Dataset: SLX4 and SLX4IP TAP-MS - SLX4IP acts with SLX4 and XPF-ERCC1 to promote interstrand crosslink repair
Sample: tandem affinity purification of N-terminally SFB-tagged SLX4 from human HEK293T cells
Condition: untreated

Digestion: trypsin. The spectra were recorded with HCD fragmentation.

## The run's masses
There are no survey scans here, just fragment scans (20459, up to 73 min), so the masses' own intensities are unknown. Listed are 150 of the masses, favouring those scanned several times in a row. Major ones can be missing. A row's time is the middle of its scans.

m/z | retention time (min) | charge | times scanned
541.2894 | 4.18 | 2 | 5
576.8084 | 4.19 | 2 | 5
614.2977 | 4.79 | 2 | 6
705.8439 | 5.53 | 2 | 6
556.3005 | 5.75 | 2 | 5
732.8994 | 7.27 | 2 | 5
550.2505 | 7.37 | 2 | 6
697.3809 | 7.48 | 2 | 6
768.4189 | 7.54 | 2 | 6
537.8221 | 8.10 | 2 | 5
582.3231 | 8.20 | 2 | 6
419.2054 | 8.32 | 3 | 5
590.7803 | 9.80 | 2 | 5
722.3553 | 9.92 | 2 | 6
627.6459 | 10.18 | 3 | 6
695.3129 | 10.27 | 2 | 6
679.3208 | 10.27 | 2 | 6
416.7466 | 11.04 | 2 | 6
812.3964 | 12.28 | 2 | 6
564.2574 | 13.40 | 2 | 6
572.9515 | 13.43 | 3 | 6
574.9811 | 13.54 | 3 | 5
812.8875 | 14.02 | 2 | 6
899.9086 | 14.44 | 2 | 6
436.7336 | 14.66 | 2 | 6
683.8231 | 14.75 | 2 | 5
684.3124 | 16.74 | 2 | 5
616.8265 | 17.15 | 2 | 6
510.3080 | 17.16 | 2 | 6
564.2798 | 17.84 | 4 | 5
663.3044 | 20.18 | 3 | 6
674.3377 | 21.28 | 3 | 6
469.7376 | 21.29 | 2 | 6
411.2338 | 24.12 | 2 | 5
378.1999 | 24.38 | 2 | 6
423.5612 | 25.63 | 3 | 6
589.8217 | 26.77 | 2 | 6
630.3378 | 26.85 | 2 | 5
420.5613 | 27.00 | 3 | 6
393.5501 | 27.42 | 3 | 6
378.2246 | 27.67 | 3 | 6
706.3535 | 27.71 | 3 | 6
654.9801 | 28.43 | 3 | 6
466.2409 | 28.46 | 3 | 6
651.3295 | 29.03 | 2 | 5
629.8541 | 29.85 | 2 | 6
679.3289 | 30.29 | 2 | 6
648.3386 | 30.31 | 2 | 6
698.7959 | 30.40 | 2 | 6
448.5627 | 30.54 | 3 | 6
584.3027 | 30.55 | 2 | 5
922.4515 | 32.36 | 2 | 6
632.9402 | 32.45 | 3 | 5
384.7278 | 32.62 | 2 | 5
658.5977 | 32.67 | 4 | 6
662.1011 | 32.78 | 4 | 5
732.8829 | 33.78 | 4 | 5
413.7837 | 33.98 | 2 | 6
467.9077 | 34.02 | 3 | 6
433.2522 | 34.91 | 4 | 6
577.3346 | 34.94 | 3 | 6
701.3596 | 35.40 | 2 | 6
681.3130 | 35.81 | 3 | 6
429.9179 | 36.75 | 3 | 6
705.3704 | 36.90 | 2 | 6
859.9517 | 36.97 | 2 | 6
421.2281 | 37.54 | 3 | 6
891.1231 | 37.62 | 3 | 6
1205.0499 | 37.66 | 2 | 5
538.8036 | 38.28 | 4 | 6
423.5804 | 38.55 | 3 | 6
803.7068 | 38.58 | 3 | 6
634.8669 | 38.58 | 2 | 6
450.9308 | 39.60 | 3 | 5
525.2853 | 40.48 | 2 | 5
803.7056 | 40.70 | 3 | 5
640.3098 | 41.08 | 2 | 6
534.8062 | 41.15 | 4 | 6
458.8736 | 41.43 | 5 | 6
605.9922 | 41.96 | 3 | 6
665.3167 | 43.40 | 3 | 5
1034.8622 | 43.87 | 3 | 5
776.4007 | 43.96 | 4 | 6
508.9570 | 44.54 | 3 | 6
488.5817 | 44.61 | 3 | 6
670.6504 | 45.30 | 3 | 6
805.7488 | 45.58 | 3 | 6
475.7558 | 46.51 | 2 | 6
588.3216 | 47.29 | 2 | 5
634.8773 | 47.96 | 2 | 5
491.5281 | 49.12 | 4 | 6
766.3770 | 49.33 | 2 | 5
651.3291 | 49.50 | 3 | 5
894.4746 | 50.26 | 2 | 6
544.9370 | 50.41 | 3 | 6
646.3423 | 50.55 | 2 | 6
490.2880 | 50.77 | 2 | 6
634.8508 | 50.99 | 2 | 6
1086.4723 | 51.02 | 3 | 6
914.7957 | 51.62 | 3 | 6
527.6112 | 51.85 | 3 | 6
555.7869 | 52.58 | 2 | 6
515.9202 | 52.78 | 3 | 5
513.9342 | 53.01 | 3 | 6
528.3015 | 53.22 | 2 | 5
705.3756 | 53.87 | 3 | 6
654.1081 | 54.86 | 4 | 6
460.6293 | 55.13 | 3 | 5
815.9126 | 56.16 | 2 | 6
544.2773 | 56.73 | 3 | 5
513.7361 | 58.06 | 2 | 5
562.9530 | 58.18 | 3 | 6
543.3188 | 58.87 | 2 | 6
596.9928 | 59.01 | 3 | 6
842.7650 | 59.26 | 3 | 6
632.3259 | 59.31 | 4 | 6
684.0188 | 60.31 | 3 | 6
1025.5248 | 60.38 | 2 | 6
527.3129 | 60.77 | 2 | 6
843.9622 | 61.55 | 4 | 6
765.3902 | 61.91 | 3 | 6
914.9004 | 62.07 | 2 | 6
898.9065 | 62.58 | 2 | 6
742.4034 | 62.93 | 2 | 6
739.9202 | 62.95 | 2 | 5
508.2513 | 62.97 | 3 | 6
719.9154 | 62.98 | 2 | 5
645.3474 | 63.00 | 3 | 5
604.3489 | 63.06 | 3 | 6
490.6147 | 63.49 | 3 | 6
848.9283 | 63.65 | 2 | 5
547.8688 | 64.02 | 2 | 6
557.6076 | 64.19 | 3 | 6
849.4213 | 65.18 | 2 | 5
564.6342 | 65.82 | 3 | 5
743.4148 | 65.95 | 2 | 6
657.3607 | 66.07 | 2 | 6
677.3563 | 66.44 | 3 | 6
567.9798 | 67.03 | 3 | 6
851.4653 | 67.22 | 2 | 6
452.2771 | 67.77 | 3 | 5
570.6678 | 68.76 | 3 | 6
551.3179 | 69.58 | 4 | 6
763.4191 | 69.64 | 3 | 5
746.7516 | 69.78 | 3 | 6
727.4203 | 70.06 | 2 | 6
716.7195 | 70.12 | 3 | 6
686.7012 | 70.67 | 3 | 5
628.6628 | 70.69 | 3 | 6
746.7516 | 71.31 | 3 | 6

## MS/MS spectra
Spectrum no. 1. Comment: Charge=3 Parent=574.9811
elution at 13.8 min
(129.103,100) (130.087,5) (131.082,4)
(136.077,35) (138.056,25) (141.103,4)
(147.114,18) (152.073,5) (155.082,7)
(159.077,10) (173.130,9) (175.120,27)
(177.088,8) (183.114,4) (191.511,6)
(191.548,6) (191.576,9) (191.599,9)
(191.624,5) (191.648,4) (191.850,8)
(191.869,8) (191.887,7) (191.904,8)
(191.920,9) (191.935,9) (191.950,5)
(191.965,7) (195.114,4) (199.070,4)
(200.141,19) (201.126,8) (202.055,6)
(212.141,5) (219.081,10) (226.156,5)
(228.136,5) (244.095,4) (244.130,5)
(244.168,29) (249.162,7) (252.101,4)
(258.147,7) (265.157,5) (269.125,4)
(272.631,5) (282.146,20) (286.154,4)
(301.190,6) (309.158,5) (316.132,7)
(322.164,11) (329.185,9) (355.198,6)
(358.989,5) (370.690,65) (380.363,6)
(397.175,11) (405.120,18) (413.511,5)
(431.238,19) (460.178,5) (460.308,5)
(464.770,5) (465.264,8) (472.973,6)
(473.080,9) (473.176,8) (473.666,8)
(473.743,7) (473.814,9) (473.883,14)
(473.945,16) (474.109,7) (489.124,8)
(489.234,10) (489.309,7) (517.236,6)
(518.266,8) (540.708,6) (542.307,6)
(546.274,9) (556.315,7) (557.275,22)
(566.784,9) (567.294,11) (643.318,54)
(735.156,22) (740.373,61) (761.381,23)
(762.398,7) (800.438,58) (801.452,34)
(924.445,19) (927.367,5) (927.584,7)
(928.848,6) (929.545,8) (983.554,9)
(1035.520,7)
Labelled peaks:
175.120,y1+
183.114,b2-NH3+
200.141,b2+
212.141,b4-H2O++
286.154,y2-NH3+
322.164,y5++
370.690,y6++
431.238,y3+
556.315,b5+
643.318,y5+
740.373,y6+
762.398,y13++
983.554,b9+
Proposed peptide: AKIQDKEGIPPDQQR
Posterior probability: 0.90
Source protein: Ubiquitin-ribosomal protein eL40 fusion protein (UBA52, P62987) (or a close relative)

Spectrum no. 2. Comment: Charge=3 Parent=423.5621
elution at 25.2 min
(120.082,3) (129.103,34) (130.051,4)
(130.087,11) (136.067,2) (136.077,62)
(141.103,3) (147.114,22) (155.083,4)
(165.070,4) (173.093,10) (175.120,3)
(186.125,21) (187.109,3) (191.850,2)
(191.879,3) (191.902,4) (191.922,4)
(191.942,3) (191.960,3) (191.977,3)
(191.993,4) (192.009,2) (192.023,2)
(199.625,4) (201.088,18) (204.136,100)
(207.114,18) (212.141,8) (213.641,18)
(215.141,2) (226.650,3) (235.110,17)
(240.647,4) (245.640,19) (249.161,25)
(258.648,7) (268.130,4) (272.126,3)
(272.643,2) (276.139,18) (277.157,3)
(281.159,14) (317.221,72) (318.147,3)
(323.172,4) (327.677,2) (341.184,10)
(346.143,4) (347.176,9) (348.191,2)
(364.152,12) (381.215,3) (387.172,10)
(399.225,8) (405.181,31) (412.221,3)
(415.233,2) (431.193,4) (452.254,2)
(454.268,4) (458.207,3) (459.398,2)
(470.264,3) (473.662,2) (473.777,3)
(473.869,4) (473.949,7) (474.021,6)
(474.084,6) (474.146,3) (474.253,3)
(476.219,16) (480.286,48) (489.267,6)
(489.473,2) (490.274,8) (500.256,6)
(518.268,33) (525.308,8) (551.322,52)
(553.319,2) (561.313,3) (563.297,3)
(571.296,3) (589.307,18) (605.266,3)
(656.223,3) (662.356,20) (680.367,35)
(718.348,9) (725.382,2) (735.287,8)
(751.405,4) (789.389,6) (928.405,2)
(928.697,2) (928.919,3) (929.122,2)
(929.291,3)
Labelled peaks:
129.103,y1-H2O+
130.087,y1-NH3+
136.077,immonium Y
147.114,y1+
173.093,int AE-CO
186.125,y2-H2O+
187.109,y2-NH3+
201.088,int AE
204.136,y2+
207.114,int AY-CO
212.141,b2-CH4SO+
235.110,int AY
240.647,y4++
249.161,int YL-CO
272.126,int AEA
276.139,b2+
277.157,int YL
317.221,y3+
341.184,b3-CH4SO+
346.143,int EAY-H2O
348.191,int AYL
364.152,int EAY
387.172,b3-H2O+
405.181,b3+
454.268,b4-CH4SO+
480.286,y4+
490.274,a4+
500.256,b4-H2O+
518.268,b4+
525.308,b5-CH4SO+
551.322,y5+
561.313,y10++
571.296,b5-H2O+
589.307,b5+
662.356,y6-H2O+
680.367,y6+
718.348,b6+
751.405,y7+
789.389,b7+
Proposed peptide: M[+15.9949]KEIAEAYLGK
Posterior probability: 0.99
Source protein: Heat shock cognate 71 kDa protein (HSPA8, P11142)

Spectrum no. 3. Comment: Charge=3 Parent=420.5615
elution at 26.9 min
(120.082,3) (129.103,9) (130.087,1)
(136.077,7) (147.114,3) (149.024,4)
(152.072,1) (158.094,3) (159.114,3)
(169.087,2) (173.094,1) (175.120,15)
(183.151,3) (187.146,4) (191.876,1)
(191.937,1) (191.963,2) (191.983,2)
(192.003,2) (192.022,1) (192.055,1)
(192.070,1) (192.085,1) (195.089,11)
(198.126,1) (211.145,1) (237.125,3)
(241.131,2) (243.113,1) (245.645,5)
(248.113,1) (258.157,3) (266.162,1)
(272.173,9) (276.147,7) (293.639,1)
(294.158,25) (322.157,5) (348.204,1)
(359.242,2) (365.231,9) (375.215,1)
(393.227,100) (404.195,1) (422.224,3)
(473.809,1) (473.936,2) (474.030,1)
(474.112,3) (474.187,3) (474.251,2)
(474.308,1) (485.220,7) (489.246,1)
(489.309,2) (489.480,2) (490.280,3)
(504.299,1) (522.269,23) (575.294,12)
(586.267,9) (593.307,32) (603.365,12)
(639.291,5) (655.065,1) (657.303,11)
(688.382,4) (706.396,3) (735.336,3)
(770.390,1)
Labelled peaks:
136.077,immonium Y
158.094,y1-NH3+
173.094,int AT
175.120,y1+
183.151,int PL-CO
195.089,b2+
211.145,int PL
243.113,y3++
245.645,b5++
258.157,y2-CH4SO+
266.162,a3+
276.147,b3-H2O+
293.639,y4++
294.158,b3+
322.157,y2+
365.231,a4+
375.215,b4-H2O+
393.227,b4+
485.220,y3+
490.280,b5+
522.269,y4-CH4SO+
586.267,y4+
593.307,y5-CH4SO+
603.365,b6+
639.291,y5-H2O+
657.303,y5+
706.396,y6-CH4SO+
770.390,y6+
Proposed peptide: HGVVPLATYM[+15.9949]R
Posterior probability: 0.99
Source protein: Large ribosomal subunit protein eL21 (RPL21, P46778)

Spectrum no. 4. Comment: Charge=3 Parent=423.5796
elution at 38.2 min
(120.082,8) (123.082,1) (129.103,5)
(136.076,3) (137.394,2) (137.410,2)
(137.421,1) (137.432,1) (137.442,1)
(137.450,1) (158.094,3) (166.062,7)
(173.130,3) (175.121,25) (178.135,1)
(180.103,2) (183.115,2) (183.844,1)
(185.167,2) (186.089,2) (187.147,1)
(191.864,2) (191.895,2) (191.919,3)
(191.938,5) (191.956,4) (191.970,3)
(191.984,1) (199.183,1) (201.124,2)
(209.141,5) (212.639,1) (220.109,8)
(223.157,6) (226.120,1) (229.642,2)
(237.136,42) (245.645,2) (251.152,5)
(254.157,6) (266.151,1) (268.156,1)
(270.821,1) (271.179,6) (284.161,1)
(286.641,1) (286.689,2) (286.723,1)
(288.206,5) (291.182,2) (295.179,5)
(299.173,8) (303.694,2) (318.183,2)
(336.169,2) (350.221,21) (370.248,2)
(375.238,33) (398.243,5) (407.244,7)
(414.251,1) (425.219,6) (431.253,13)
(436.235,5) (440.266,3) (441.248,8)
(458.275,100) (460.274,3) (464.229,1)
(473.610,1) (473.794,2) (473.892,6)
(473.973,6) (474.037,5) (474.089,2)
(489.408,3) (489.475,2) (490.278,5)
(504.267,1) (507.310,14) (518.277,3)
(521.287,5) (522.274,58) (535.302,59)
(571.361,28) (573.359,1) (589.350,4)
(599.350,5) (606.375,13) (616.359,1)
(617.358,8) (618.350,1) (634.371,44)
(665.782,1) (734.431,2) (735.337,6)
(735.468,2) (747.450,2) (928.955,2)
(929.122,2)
Labelled peaks:
158.094,y1-NH3+
173.130,int SI-CO
175.121,y1+
183.115,int SI-H2O
186.089,int GQ
201.124,int SI
209.141,a2+
223.157,int HI-CO
237.136,b2+
251.152,int HI
268.156,b5++
271.179,y2-NH3+
288.206,y2+
299.173,int IGQ
318.183,y5++
350.221,b3+
375.238,y3+
398.243,int IGQV
407.244,b4+
436.235,int HIGQ
458.275,y4-CH4SO+
504.267,y4-H2O+
507.310,a5+
518.277,b5-NH3+
522.274,y4+
535.302,b5+
571.361,y5-CH4SO+
606.375,a6+
616.359,b6-H2O+
634.371,b6+
734.431,y6+
747.450,b7+
Proposed peptide: VHIGQVIM[+15.9949]SIR
Posterior probability: 0.99
Source protein: Large ribosomal subunit protein uL16 (RPL10, P27635) (or a close relative)

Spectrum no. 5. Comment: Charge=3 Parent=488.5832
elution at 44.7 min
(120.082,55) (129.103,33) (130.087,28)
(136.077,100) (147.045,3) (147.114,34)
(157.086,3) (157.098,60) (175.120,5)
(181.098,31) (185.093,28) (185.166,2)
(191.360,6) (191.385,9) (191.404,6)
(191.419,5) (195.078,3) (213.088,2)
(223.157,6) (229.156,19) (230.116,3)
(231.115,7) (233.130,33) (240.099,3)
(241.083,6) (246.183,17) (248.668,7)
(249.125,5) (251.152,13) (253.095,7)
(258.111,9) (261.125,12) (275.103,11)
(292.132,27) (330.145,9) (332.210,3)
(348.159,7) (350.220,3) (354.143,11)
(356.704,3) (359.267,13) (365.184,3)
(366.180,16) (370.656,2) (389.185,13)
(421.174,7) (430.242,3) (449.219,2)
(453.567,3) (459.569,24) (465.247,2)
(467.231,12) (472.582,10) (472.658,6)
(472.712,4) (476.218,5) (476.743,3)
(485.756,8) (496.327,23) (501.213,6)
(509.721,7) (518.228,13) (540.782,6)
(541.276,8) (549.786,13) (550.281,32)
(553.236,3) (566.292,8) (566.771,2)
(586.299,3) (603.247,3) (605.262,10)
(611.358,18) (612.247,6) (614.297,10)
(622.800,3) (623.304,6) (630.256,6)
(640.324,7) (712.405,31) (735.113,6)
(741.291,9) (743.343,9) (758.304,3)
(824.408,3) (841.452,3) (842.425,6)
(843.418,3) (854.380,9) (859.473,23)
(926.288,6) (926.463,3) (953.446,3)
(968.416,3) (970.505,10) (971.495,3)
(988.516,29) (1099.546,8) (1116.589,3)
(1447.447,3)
Labelled peaks:
120.082,immonium F
129.103,y1-H2O+
130.087,y1-NH3+
136.077,immonium Y
147.114,y1+
157.098,a2+
185.093,b2+
223.157,int HL-CO
229.156,y2-NH3+
230.116,int QE-CO
231.115,int FT-H2O
233.130,int PY-CO
240.099,int QE-H2O
246.183,y2+
248.668,y4++
249.125,int FT
251.152,int HL
253.095,int DH
258.111,int QE
261.125,int PY
292.132,int YQ
330.145,b3-H2O+
348.159,b3+
350.220,int HLV
354.143,int TDH
356.704,y6++
359.267,y3+
366.180,int DHL
389.185,int PYQ
421.174,int YQE
430.242,y7++
459.569,y11+++
465.247,int DHLV
467.231,int TDHL
476.218,b4+
485.756,y8-H2O++
496.327,y4+
501.213,int FTDH
518.228,int PYQE
549.786,y9-H2O++
550.281,y9-NH3++
553.236,b9++
605.262,b5+
611.358,y5+
640.324,y10++
712.405,y6+
859.473,y7+
968.416,b8+
970.505,y8-H2O+
971.495,y8-NH3+
988.516,y8+
1099.546,y9-NH3+
1116.589,y9+
Proposed peptide: SPYQEFTDHLVK
Posterior probability: 0.99
Source protein: Small ribosomal subunit protein uS5 (RPS2, P15880)

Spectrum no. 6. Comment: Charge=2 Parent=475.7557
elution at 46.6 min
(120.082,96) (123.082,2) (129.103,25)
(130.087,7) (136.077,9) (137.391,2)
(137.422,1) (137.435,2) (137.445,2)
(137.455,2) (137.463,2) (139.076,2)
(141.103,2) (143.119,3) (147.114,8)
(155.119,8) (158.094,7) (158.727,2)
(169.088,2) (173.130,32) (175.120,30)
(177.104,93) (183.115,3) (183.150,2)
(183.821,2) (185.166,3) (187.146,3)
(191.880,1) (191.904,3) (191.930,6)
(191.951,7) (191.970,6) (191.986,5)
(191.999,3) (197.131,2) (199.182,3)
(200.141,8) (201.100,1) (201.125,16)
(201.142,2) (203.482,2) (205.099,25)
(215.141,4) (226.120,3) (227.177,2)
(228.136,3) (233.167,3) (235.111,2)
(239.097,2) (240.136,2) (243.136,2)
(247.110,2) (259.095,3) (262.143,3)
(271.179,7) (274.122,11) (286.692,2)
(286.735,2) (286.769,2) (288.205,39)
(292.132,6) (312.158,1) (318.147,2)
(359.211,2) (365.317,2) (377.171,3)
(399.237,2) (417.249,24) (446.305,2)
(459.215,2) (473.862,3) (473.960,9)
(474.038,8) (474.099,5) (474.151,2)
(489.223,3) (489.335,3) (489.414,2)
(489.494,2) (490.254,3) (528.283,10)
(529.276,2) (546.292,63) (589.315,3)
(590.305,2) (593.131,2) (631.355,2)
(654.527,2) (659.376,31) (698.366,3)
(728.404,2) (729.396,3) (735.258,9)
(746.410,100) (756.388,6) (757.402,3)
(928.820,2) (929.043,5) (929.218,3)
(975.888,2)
Labelled peaks:
120.082,immonium F
158.094,y1-NH3+
173.130,int SL-CO
175.120,y1+
177.104,a2+
183.115,int SL-H2O
201.125,int SL
205.099,b2+
215.141,int LE-CO
235.111,int FS
243.136,int LE
259.095,int EE
271.179,y2-NH3+
274.122,b3-H2O+
288.205,y2+
292.132,b3+
399.237,y3-H2O+
417.249,y3+
459.215,int SLEE
528.283,y4-H2O+
546.292,y4+
659.376,y5+
728.404,y6-H2O+
746.410,y6+
Proposed peptide: GFSLEELR
Posterior probability: 0.99
Source protein: Large ribosomal subunit protein eL13 (RPL13, P26373)

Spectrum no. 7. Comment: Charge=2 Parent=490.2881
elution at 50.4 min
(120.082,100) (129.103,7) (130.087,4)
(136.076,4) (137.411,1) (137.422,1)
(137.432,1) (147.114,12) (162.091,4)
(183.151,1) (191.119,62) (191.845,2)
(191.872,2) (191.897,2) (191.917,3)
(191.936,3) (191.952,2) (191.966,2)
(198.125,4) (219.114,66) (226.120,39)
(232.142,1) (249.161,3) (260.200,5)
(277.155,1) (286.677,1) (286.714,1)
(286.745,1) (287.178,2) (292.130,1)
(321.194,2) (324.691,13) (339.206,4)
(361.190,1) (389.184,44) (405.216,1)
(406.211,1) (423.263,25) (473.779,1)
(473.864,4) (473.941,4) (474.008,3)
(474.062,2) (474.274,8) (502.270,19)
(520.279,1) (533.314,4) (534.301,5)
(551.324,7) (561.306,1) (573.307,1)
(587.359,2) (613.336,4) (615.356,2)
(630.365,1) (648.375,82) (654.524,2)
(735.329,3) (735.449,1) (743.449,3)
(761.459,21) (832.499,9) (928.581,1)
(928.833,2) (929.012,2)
Labelled peaks:
120.082,immonium F
129.103,y1-H2O+
130.087,y1-NH3+
136.076,immonium Y
147.114,y1+
191.119,a2+
198.125,int PQ-CO
219.114,b2+
226.120,int PQ
249.161,int YL-CO
260.200,y2+
277.155,int YL
292.130,int QY
324.691,y5++
339.206,int LPQ
389.184,int PQY
405.216,int QYL
423.263,y3+
502.270,int LPQY
533.314,y4-H2O+
534.301,y4-NH3+
551.324,y4+
648.375,y5+
761.459,y6+
832.499,y7+
Proposed peptide: FALPQYLK
Posterior probability: 0.99
Source protein: Alpha-S2-casein (CSN1S2, P02663, Bos taurus), a common contaminant

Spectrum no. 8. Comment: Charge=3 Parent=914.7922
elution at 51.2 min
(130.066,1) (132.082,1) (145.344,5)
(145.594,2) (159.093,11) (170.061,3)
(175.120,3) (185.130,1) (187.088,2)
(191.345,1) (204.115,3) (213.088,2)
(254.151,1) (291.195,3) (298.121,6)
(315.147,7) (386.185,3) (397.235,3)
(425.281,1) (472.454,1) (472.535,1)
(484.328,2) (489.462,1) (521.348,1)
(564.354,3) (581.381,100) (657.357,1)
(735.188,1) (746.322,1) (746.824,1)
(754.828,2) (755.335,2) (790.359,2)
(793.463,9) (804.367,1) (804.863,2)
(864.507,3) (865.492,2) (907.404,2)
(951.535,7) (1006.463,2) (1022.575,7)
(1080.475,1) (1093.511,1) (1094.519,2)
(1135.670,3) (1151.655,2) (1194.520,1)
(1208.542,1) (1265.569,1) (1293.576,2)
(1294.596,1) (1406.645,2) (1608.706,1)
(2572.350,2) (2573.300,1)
Labelled peaks:
159.093,immonium W
175.120,y1+
185.130,int LA
213.088,int PD
291.195,y5++
298.121,b2-NH3+
315.147,b2+
386.185,b3+
397.235,y7++
484.328,y4+
564.354,y5-NH3+
581.381,y5+
746.322,b15-NH3++
746.824,b15-NH3++ isotope
754.828,b15++
755.335,b15++ isotope
793.463,y7+
804.367,b16++
804.863,b16++ isotope
864.507,y8+
907.404,b8+
951.535,y9+
1022.575,y10+
1093.511,b10+
1094.519,b10+ isotope
1208.542,b11+
1265.569,b12+
Proposed peptide: WQASEPAHSVN[+0.9840]GEGGVLASAPDPPVLR
Posterior probability: 0.98
Source protein: Structure-specific endonuclease subunit SLX4 (SLX4, Q8IY92)

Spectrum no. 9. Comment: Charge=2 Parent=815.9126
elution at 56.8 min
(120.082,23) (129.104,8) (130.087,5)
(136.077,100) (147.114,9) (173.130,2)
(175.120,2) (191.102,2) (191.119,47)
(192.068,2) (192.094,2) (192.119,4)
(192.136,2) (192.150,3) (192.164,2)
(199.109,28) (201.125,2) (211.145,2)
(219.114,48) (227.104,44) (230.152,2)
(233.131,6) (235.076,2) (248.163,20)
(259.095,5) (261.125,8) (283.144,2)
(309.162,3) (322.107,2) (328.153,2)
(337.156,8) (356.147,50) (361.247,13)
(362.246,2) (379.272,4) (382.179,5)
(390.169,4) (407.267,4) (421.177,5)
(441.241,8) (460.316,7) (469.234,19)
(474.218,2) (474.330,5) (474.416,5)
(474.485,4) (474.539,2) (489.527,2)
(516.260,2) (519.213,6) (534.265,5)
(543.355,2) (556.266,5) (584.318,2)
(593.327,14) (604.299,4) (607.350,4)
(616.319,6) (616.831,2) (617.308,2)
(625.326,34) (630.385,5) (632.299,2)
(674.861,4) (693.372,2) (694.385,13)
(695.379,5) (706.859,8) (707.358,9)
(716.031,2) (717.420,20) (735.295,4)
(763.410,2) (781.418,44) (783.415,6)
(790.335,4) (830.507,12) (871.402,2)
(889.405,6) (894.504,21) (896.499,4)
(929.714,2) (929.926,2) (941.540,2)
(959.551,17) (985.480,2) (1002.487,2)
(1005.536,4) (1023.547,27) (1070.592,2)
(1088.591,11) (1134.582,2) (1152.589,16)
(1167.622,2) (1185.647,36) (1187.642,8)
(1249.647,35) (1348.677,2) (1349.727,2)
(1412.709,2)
Labelled peaks:
120.082,immonium F
129.104,y1-H2O+
130.087,y1-NH3+
136.077,immonium Y
147.114,y1+
173.130,int IS-CO
191.119,a2+
199.109,int PE-CO
201.125,int IS
219.114,b2+
227.104,int PE
230.152,y2-H2O+
233.131,int YP-CO
235.076,int SM[+15.9949]
248.163,y2+
259.095,int EE
261.125,int YP
322.107,int SSM[+15.9949]
356.147,int PEE
361.247,y3+
382.179,b3+
390.169,int YPE
421.177,int SSM[+15.9949]V
460.316,y4+
469.234,int PEEI
519.213,int YPEE
543.355,y5-CH4SO+
556.266,int PEEIS
593.327,y11-CH4SO++
607.350,y5+
616.319,y11-H2O++
625.326,y11++
630.385,y6-CH4SO+
674.861,y12-CH4SO++
694.385,y6+
706.859,y12++
707.358,y12++ isotope
717.420,y7-CH4SO+
763.410,y7-H2O+
781.418,y7+
830.507,y8-CH4SO+
894.504,y8+
959.551,y9-CH4SO+
1005.536,y9-H2O+
1023.547,y9+
1088.591,y10-CH4SO+
1134.582,y10-H2O+
1152.589,y10+
1185.647,y11-CH4SO+
1249.647,y11+
1412.709,y12+
Proposed peptide: AFYPEEISSM[+15.9949]VLTK
Posterior probability: 0.99
Source protein: Heat shock 70 kDa protein 1A (HSPA1A, P0DMV8) (or a close relative)

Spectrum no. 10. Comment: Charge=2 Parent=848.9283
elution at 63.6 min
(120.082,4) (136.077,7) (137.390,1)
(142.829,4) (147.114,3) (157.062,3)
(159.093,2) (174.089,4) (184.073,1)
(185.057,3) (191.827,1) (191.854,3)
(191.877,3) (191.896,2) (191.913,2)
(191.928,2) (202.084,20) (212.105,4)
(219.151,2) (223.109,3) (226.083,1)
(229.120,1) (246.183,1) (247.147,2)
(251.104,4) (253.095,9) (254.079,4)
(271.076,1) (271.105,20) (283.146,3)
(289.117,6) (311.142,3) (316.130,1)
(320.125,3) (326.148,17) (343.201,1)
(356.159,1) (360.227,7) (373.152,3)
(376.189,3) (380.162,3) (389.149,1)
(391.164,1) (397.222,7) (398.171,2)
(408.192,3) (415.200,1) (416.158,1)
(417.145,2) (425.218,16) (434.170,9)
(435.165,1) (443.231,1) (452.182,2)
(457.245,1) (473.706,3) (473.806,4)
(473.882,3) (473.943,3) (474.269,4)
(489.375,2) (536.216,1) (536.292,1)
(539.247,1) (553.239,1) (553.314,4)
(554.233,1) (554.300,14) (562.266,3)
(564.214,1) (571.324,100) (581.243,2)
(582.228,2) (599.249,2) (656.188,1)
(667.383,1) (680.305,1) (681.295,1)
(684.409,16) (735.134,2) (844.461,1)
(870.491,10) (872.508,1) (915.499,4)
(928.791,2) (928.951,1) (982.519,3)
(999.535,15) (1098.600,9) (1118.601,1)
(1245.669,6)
Labelled peaks:
120.082,immonium F
136.077,immonium Y
147.114,y1+
159.093,immonium W
174.089,a2+
184.073,b2-H2O+
185.057,b2-NH3+
202.084,b2+
212.105,int PN
219.151,int FV-CO
223.109,int SY-CO
229.120,int VE
246.183,y2+
247.147,int FV
251.104,int SY
271.105,b3-H2O+
283.146,int YF-CO
289.117,b3+
311.142,int YF
316.130,int EW
326.148,int PNN
343.201,y3-NH3+
360.227,y3+
376.189,int FVE
380.162,int SYF-H2O
398.171,int SYF
415.200,int VEW
425.218,int PNNV
434.170,b4-H2O+
452.182,b4+
457.245,y4-NH3+
474.269,y4+
554.300,y5-NH3+
562.266,int FVEW
571.324,y5+
581.243,b5-H2O+
582.228,b5-NH3+
599.249,b5+
667.383,y6-NH3+
680.305,b6-H2O+
681.295,b6-NH3+
684.409,y6+
870.491,y7+
999.535,y8+
1098.600,y9+
1245.669,y10+
Proposed peptide: NSSYFVEWIPNNVK
Posterior probability: 0.99
Source protein: Tubulin beta-4B chain (TUBB4B, P68371) (or a close relative)

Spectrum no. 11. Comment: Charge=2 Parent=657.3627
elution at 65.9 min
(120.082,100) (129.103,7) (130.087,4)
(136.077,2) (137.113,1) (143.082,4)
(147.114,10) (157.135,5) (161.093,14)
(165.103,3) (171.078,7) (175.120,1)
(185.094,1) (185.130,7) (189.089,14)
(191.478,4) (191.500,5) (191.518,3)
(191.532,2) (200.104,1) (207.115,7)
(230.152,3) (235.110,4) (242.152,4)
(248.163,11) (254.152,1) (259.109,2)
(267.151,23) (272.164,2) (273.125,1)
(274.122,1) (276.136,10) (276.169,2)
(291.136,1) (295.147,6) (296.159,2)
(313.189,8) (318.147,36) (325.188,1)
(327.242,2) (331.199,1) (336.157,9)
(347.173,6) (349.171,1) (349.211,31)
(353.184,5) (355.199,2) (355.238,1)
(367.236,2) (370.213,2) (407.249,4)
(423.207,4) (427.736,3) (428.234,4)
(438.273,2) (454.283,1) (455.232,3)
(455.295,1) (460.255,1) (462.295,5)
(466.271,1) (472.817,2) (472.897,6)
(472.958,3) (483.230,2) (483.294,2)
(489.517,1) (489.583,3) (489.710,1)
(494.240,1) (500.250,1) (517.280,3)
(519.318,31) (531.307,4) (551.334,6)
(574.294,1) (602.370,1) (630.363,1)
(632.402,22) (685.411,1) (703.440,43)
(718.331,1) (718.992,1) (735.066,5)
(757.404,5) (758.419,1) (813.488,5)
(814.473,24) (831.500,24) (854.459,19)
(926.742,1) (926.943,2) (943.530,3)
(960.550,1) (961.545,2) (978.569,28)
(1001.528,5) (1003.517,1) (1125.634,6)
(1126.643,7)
Labelled peaks:
120.082,immonium F
129.103,y1-H2O+
130.087,y1-NH3+
147.114,y1+
161.093,a2+
171.078,b2-H2O+
189.089,b2+
200.104,int QA
207.115,int SF-CO
230.152,y2-H2O+
235.110,int SF
242.152,int ALG
248.163,y2+
254.152,int GIT-H2O
267.151,int FF-CO
272.164,int GIT
276.136,int FQ
295.147,int FF
318.147,b3-H2O+
331.199,y3-H2O+
336.157,b3+
347.173,int FQA
349.211,y3+
355.238,int ALGI
370.213,int QALG
407.249,y8-H2O++
423.207,int FFQ
455.232,a4+
462.295,y4+
483.230,b4+
494.240,int FFQA
519.318,y5+
632.402,y6+
703.440,y7+
813.488,y8-H2O+
814.473,y8-NH3+
831.500,y8+
960.550,y9-H2O+
961.545,y9-NH3+
978.569,y9+
1125.634,y10+
1126.643,y10+ isotope
Proposed peptide: TSFFQALGITTK
Posterior probability: 0.99
Source protein: Large ribosomal subunit protein uL10 (RPLP0, P05388) (or a close relative)
Likely interfering peptide: ALQFPPEGWLR [z=2] - y1+ 175.120, b2+ 185.130, b3+ 313.189, y4+ 531.307, y6+ 757.404, y7+ 854.459, y8+ 1001.528

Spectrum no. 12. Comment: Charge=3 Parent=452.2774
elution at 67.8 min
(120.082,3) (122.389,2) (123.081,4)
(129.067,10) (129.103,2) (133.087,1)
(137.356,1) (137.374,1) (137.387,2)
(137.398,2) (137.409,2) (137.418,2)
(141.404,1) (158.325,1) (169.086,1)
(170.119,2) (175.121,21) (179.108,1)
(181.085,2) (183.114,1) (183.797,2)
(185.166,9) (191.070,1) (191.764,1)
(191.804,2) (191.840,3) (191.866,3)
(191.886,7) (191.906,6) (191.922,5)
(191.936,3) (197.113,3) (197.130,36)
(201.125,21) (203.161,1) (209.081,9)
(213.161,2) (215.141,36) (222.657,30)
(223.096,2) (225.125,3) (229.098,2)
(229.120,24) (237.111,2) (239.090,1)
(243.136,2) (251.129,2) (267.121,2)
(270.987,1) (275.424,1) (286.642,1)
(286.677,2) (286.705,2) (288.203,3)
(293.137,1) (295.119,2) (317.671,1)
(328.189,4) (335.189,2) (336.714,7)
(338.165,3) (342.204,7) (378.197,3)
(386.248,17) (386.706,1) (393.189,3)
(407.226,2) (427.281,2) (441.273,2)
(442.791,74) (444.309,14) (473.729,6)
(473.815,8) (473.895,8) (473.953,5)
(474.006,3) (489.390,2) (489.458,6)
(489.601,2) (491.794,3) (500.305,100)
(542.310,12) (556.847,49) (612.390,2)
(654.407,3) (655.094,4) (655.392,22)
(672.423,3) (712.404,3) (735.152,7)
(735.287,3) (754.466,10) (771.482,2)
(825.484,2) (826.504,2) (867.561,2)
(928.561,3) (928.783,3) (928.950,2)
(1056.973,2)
Labelled peaks:
175.121,y1+
185.166,int LV-CO
201.125,int ID-CO
213.161,int LV
215.141,a2+
222.657,y3++
225.125,b2-H2O+
229.120,int ID
243.136,b2+
288.203,y2+
328.189,int DLV
336.714,y5++
342.204,int IID
386.248,y6++
427.281,y3-NH3+
441.273,int IDLV
442.791,y7++
444.309,y3+
491.794,y8-NH3++
500.305,y8++
542.310,y4-NH3+
556.847,y9++
654.407,y5-H2O+
655.392,y5-NH3+
672.423,y5+
754.466,y6-NH3+
771.482,y6+
Proposed peptide: EIIDLVLDRIR
Posterior probability: 0.99
Source protein: Tubulin alpha-1A chain (TUBA1A, Q71U36) (or a close relative)

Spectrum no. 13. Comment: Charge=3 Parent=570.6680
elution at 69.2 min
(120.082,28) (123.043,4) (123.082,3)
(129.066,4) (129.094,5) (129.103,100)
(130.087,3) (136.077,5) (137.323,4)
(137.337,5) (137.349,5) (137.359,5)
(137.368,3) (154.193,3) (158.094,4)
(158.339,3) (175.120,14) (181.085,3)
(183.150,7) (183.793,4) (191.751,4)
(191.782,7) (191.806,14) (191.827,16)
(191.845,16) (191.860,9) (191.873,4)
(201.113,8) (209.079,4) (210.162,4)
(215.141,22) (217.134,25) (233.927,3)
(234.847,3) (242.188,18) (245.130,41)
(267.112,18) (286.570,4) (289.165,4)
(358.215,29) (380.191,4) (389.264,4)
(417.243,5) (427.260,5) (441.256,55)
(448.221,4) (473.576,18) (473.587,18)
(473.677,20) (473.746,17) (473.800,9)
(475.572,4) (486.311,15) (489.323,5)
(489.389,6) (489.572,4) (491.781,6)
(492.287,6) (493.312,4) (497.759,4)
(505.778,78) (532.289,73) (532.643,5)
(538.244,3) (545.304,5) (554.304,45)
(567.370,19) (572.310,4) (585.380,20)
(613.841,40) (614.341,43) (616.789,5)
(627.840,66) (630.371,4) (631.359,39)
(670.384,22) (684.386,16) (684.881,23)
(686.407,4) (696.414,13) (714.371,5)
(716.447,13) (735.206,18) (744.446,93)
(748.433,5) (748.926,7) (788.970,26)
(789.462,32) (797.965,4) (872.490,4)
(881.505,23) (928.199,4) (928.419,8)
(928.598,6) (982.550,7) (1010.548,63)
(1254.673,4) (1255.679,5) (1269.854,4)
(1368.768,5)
Labelled peaks:
120.082,immonium F
215.141,y2+
217.134,int PF-CO
242.188,int LK
245.130,int PF
267.112,int HE
358.215,int PFL
441.256,b7++
486.311,int PFLK
505.778,b8++
532.289,b4+
545.304,b9-H2O++
554.304,b9++
585.380,int PFLKV
627.840,b10++
631.359,b5+
684.386,b11++
684.881,b11++ isotope
716.447,a6+
744.446,b6+
748.433,b12++
797.965,b13++
881.505,b7+
982.550,a8+
1010.548,b8+
1254.673,b10+
1255.679,b10+ isotope
Proposed peptide: RLFDVLHEPFLKVP
Posterior probability: 0.99
Source protein: DNA excision repair protein ERCC-1 (ERCC1, P07992)

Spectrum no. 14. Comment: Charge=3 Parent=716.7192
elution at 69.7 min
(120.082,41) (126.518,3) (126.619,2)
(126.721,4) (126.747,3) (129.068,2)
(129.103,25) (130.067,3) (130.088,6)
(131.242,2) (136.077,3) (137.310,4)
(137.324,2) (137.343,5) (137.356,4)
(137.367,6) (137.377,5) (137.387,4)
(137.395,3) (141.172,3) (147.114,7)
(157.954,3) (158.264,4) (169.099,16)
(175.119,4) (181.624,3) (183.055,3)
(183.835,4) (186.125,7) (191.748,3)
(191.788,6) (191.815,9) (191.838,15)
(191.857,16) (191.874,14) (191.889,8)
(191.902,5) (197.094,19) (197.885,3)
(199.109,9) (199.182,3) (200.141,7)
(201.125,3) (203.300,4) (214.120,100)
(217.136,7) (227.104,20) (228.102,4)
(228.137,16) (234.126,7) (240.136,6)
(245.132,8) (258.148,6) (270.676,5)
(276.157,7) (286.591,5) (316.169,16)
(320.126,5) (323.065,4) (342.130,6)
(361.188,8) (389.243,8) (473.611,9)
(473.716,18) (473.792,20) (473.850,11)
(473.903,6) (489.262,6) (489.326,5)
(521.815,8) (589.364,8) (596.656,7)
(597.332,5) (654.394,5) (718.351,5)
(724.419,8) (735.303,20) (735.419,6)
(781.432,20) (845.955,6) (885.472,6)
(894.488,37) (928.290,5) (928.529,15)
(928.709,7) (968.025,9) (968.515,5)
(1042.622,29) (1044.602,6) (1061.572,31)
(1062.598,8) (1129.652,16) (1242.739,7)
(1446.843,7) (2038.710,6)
Labelled peaks:
120.082,immonium F
129.103,y1-H2O+
130.067,y2-NH3++
130.088,y1-NH3+
147.114,y1+
186.125,a2+
197.094,b2-NH3+
199.109,int PE-CO
201.125,int LS
214.120,b2+
217.136,int FP-CO
227.104,int PE
245.132,int FP
258.148,y2-H2O+
276.157,y2+
320.126,int N[+0.9840]GF
342.130,int PEN[+0.9840]
361.188,b3+
389.243,y3+
521.815,y9++
589.364,y5+
596.656,y16+++
781.432,y14++
845.955,y15++
885.472,y16-H2O++
894.488,y16++
928.529,y8-NH3+
968.025,y17++
1042.622,y9+
1129.652,y10+
1242.739,y11+
1446.843,y13+
Proposed peptide: VNFPEN[+0.9840]GFLSPDKLSLLEK
Posterior probability: 0.95
Source protein: DnaJ homolog subfamily A member 1 (DNAJA1, P31689)

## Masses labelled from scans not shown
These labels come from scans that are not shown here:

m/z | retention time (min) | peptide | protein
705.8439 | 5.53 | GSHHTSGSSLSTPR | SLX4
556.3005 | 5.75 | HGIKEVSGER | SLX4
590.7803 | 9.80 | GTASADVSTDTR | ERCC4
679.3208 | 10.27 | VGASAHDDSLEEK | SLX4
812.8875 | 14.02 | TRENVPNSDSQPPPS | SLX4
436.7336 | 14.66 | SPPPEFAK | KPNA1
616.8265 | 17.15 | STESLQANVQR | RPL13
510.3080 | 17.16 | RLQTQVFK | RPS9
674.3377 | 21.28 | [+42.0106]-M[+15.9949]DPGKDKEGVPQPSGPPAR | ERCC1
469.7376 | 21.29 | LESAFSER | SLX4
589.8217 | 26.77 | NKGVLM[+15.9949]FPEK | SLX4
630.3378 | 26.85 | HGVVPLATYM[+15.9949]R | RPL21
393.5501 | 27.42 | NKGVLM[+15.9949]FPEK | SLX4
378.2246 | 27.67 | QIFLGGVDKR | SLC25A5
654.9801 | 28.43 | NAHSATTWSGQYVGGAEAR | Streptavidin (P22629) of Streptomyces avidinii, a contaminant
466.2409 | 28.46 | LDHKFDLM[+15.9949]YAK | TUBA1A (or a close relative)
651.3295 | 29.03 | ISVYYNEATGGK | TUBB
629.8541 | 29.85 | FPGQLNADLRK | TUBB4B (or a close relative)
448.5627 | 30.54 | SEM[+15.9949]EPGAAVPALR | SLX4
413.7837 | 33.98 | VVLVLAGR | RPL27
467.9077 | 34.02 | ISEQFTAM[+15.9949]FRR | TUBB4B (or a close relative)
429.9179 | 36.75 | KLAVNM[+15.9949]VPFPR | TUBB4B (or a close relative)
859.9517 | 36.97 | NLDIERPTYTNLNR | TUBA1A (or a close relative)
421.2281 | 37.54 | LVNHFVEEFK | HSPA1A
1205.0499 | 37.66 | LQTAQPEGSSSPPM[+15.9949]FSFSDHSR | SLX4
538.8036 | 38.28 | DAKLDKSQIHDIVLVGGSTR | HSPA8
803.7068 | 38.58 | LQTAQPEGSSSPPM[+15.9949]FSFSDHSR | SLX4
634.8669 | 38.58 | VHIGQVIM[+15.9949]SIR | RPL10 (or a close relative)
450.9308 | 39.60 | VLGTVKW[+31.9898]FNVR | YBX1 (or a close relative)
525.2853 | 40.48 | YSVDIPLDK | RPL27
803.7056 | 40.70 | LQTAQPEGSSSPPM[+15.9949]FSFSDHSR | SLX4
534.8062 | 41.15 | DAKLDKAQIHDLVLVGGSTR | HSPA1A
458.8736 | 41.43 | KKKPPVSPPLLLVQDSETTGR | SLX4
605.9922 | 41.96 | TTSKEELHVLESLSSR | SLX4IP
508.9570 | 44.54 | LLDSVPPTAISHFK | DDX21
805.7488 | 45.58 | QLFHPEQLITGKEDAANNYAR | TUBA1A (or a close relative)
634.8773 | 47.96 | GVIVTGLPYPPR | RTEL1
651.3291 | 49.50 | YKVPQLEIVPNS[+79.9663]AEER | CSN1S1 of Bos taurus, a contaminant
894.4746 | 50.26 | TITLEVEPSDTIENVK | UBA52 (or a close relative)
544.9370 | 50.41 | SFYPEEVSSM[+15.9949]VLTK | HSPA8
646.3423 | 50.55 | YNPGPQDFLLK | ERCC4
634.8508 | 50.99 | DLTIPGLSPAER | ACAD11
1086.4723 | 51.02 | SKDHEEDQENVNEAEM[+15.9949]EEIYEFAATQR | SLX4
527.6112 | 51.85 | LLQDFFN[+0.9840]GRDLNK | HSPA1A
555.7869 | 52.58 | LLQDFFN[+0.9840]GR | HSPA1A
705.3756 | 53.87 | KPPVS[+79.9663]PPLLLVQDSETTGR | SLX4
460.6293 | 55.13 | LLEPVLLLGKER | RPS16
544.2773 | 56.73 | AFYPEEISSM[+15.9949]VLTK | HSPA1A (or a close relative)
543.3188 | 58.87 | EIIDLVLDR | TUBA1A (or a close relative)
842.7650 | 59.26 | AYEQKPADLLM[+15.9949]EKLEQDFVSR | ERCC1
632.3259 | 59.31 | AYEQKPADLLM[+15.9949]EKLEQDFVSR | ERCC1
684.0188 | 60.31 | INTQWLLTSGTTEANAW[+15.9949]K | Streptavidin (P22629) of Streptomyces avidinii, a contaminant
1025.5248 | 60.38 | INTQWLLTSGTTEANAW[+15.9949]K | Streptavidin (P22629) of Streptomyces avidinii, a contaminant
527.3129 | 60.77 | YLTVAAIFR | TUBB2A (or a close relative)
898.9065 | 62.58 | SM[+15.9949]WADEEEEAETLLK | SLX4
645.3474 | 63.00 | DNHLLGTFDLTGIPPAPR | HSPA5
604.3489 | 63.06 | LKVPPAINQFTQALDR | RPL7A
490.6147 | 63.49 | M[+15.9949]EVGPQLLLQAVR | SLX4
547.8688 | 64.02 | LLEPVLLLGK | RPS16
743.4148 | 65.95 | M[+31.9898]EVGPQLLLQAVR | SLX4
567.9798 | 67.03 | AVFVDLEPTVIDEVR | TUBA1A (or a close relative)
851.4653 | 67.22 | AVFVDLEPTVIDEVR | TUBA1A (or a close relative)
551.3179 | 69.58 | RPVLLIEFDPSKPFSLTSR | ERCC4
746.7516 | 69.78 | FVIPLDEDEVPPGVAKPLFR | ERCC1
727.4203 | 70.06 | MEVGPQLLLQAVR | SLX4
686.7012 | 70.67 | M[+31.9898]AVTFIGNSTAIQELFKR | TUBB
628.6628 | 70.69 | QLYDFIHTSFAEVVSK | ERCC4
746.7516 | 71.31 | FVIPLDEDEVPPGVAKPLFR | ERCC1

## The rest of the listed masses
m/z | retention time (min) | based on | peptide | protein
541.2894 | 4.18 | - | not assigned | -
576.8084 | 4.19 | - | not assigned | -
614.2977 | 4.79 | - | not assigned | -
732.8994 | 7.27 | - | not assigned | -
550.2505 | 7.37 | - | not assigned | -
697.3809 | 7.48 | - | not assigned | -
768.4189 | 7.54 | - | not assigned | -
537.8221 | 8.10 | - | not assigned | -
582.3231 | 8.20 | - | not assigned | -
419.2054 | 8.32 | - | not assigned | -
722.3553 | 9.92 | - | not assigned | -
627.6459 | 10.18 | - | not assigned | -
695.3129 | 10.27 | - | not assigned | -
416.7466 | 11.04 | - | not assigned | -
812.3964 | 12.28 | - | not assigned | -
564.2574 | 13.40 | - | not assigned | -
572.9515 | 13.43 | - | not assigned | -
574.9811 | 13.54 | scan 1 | AKIQDKEGIPPDQQR | UBA52 (or a close relative)
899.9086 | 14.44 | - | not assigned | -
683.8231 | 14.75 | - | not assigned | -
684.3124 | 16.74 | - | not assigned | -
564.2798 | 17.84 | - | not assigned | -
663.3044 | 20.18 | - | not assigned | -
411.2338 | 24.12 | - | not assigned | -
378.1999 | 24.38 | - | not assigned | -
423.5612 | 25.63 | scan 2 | M[+15.9949]KEIAEAYLGK | HSPA8
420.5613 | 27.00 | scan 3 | HGVVPLATYM[+15.9949]R | RPL21
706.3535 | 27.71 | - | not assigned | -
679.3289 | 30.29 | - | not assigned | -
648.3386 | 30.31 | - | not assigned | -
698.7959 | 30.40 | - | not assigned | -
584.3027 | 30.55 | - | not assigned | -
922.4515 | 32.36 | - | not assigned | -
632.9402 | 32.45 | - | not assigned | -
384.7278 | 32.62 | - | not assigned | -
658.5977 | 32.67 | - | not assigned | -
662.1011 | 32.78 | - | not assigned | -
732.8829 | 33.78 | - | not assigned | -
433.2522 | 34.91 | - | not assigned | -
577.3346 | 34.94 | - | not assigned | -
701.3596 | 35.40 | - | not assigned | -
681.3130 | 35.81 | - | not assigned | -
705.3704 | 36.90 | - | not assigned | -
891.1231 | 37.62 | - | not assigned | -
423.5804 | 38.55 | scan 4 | VHIGQVIM[+15.9949]SIR | RPL10 (or a close relative)
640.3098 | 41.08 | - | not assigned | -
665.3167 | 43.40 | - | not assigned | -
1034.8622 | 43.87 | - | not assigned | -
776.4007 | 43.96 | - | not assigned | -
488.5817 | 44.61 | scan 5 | SPYQEFTDHLVK | RPS2
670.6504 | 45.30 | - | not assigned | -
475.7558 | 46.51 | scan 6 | GFSLEELR | RPL13
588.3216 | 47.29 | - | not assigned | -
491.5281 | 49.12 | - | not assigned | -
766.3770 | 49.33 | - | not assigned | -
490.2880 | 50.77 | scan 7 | FALPQYLK | CSN1S2 of Bos taurus, a contaminant
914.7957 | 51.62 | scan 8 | WQASEPAHSVN[+0.9840]GEGGVLASAPDPPVLR | SLX4
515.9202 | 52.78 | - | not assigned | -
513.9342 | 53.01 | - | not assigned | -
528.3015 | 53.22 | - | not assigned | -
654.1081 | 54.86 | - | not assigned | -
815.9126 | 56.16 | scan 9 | AFYPEEISSM[+15.9949]VLTK | HSPA1A (or a close relative)
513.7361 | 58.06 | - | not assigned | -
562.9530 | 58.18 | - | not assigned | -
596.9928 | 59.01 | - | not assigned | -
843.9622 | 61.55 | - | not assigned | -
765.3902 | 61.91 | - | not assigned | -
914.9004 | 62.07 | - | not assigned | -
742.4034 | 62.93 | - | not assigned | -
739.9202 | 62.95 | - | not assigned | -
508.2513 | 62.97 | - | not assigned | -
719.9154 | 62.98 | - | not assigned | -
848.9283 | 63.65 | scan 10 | NSSYFVEWIPNNVK | TUBB4B (or a close relative)
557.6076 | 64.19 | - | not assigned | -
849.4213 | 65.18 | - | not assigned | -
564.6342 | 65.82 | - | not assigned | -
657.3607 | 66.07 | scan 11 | TSFFQALGITTK | RPLP0 (or a close relative)
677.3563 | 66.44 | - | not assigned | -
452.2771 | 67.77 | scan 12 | EIIDLVLDRIR | TUBA1A (or a close relative)
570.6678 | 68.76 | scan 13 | RLFDVLHEPFLKVP | ERCC1
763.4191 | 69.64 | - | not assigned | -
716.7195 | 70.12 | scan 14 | VNFPEN[+0.9840]GFLSPDKLSLLEK | DNAJA1

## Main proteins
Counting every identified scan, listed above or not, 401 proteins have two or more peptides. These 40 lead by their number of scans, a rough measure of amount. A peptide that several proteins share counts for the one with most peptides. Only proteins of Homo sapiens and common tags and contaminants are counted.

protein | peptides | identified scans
Structure-specific endonuclease subunit SLX4 (SLX4, Q8IY92) | 136 | 1174
Tubulin beta-4B chain (TUBB4B, P68371) | 31 | 311
Heat shock 70 kDa protein 1A (HSPA1A, P0DMV8) | 43 | 239
DNA repair endonuclease XPF (ERCC4, Q92889) | 54 | 238
Heat shock cognate 71 kDa protein (HSPA8, P11142) | 36 | 218
Tubulin alpha-1A chain (TUBA1A, Q71U36) (or a close relative) | 27 | 202
DNA excision repair protein ERCC-1 (ERCC1, P07992) | 17 | 119
Ubiquitin-ribosomal protein eL40 fusion protein (UBA52, P62987) (or a close relative) | 10 | 116
DNA mismatch repair protein Msh2 (MSH2, P43246) | 35 | 87
ADP/ATP translocase 2 (SLC25A5, P05141) | 20 | 86
Serine protease 1 (PRSS1, P00760, Bos taurus), a common contaminant | 21 | 85
Keratin, type II cytoskeletal 1 (KRT1, P04264), a common contaminant | 35 | 83
Serine/threonine-protein phosphatase PGAM5, mitochondrial (PGAM5, Q96HS1) | 18 | 71
Small ribosomal subunit protein uS9 (RPS16, P62249) | 16 | 68
Tubulin beta chain (TUBB, P07437) | 5 | 68
Endoplasmic reticulum chaperone BiP (HSPA5, P11021) | 32 | 67
Acyl-CoA dehydrogenase family member 11 (ACAD11, Q709F0) | 27 | 65
DNA mismatch repair protein Msh3 (MSH3, P20585) | 33 | 64
Small ribosomal subunit protein uS3 (RPS3, P23396) | 21 | 62
DNA mismatch repair protein Msh6 (MSH6, P52701) | 34 | 60
Stress-70 protein, mitochondrial (HSPA9, P38646) | 24 | 56
Protein SLX4IP (SLX4IP, Q5VYV7) | 19 | 56
Large ribosomal subunit protein uL4 (RPL4, P36578) | 23 | 54
Small ribosomal subunit protein uS4 (RPS9, P46781) | 21 | 54
Small ribosomal subunit protein uS13 (RPS18, P62269) | 17 | 54
Importin subunit alpha-5 (KPNA1, P52294) | 15 | 54
Keratin, type I cytoskeletal 10 (KRT10, P13645), a common contaminant | 21 | 53
Alpha-S1-casein (CSN1S1, P02662, Bos taurus), a common contaminant | 11 | 52
Streptavidin (P22629, Streptomyces avidinii), a common contaminant | 7 | 51
Small ribosomal subunit protein eS4, X isoform (RPS4X, P62701) | 19 | 48
Multifunctional protein CAD (CAD, P27708) | 29 | 47
Small ribosomal subunit protein eS1 (RPS3A, P61247) | 18 | 47
Insulin receptor substrate 4 (IRS4, O14654) | 19 | 45
Small ribosomal subunit protein eS6 (RPS6, P62753) | 11 | 45
Regulator of telomere elongation helicase 1 (RTEL1, Q9NZ71) | 21 | 44
Small ribosomal subunit protein uS15 (RPS13, P62277) | 11 | 44
Small ribosomal subunit protein eS8 (RPS8, P62241) | 11 | 41
Keratin, type I cytoskeletal 9 (KRT9, P35527), a common contaminant | 17 | 40
Large ribosomal subunit protein eL8 (RPL7A, P62424) | 12 | 40
Large ribosomal subunit protein uL3 (RPL3, P39023) | 17 | 39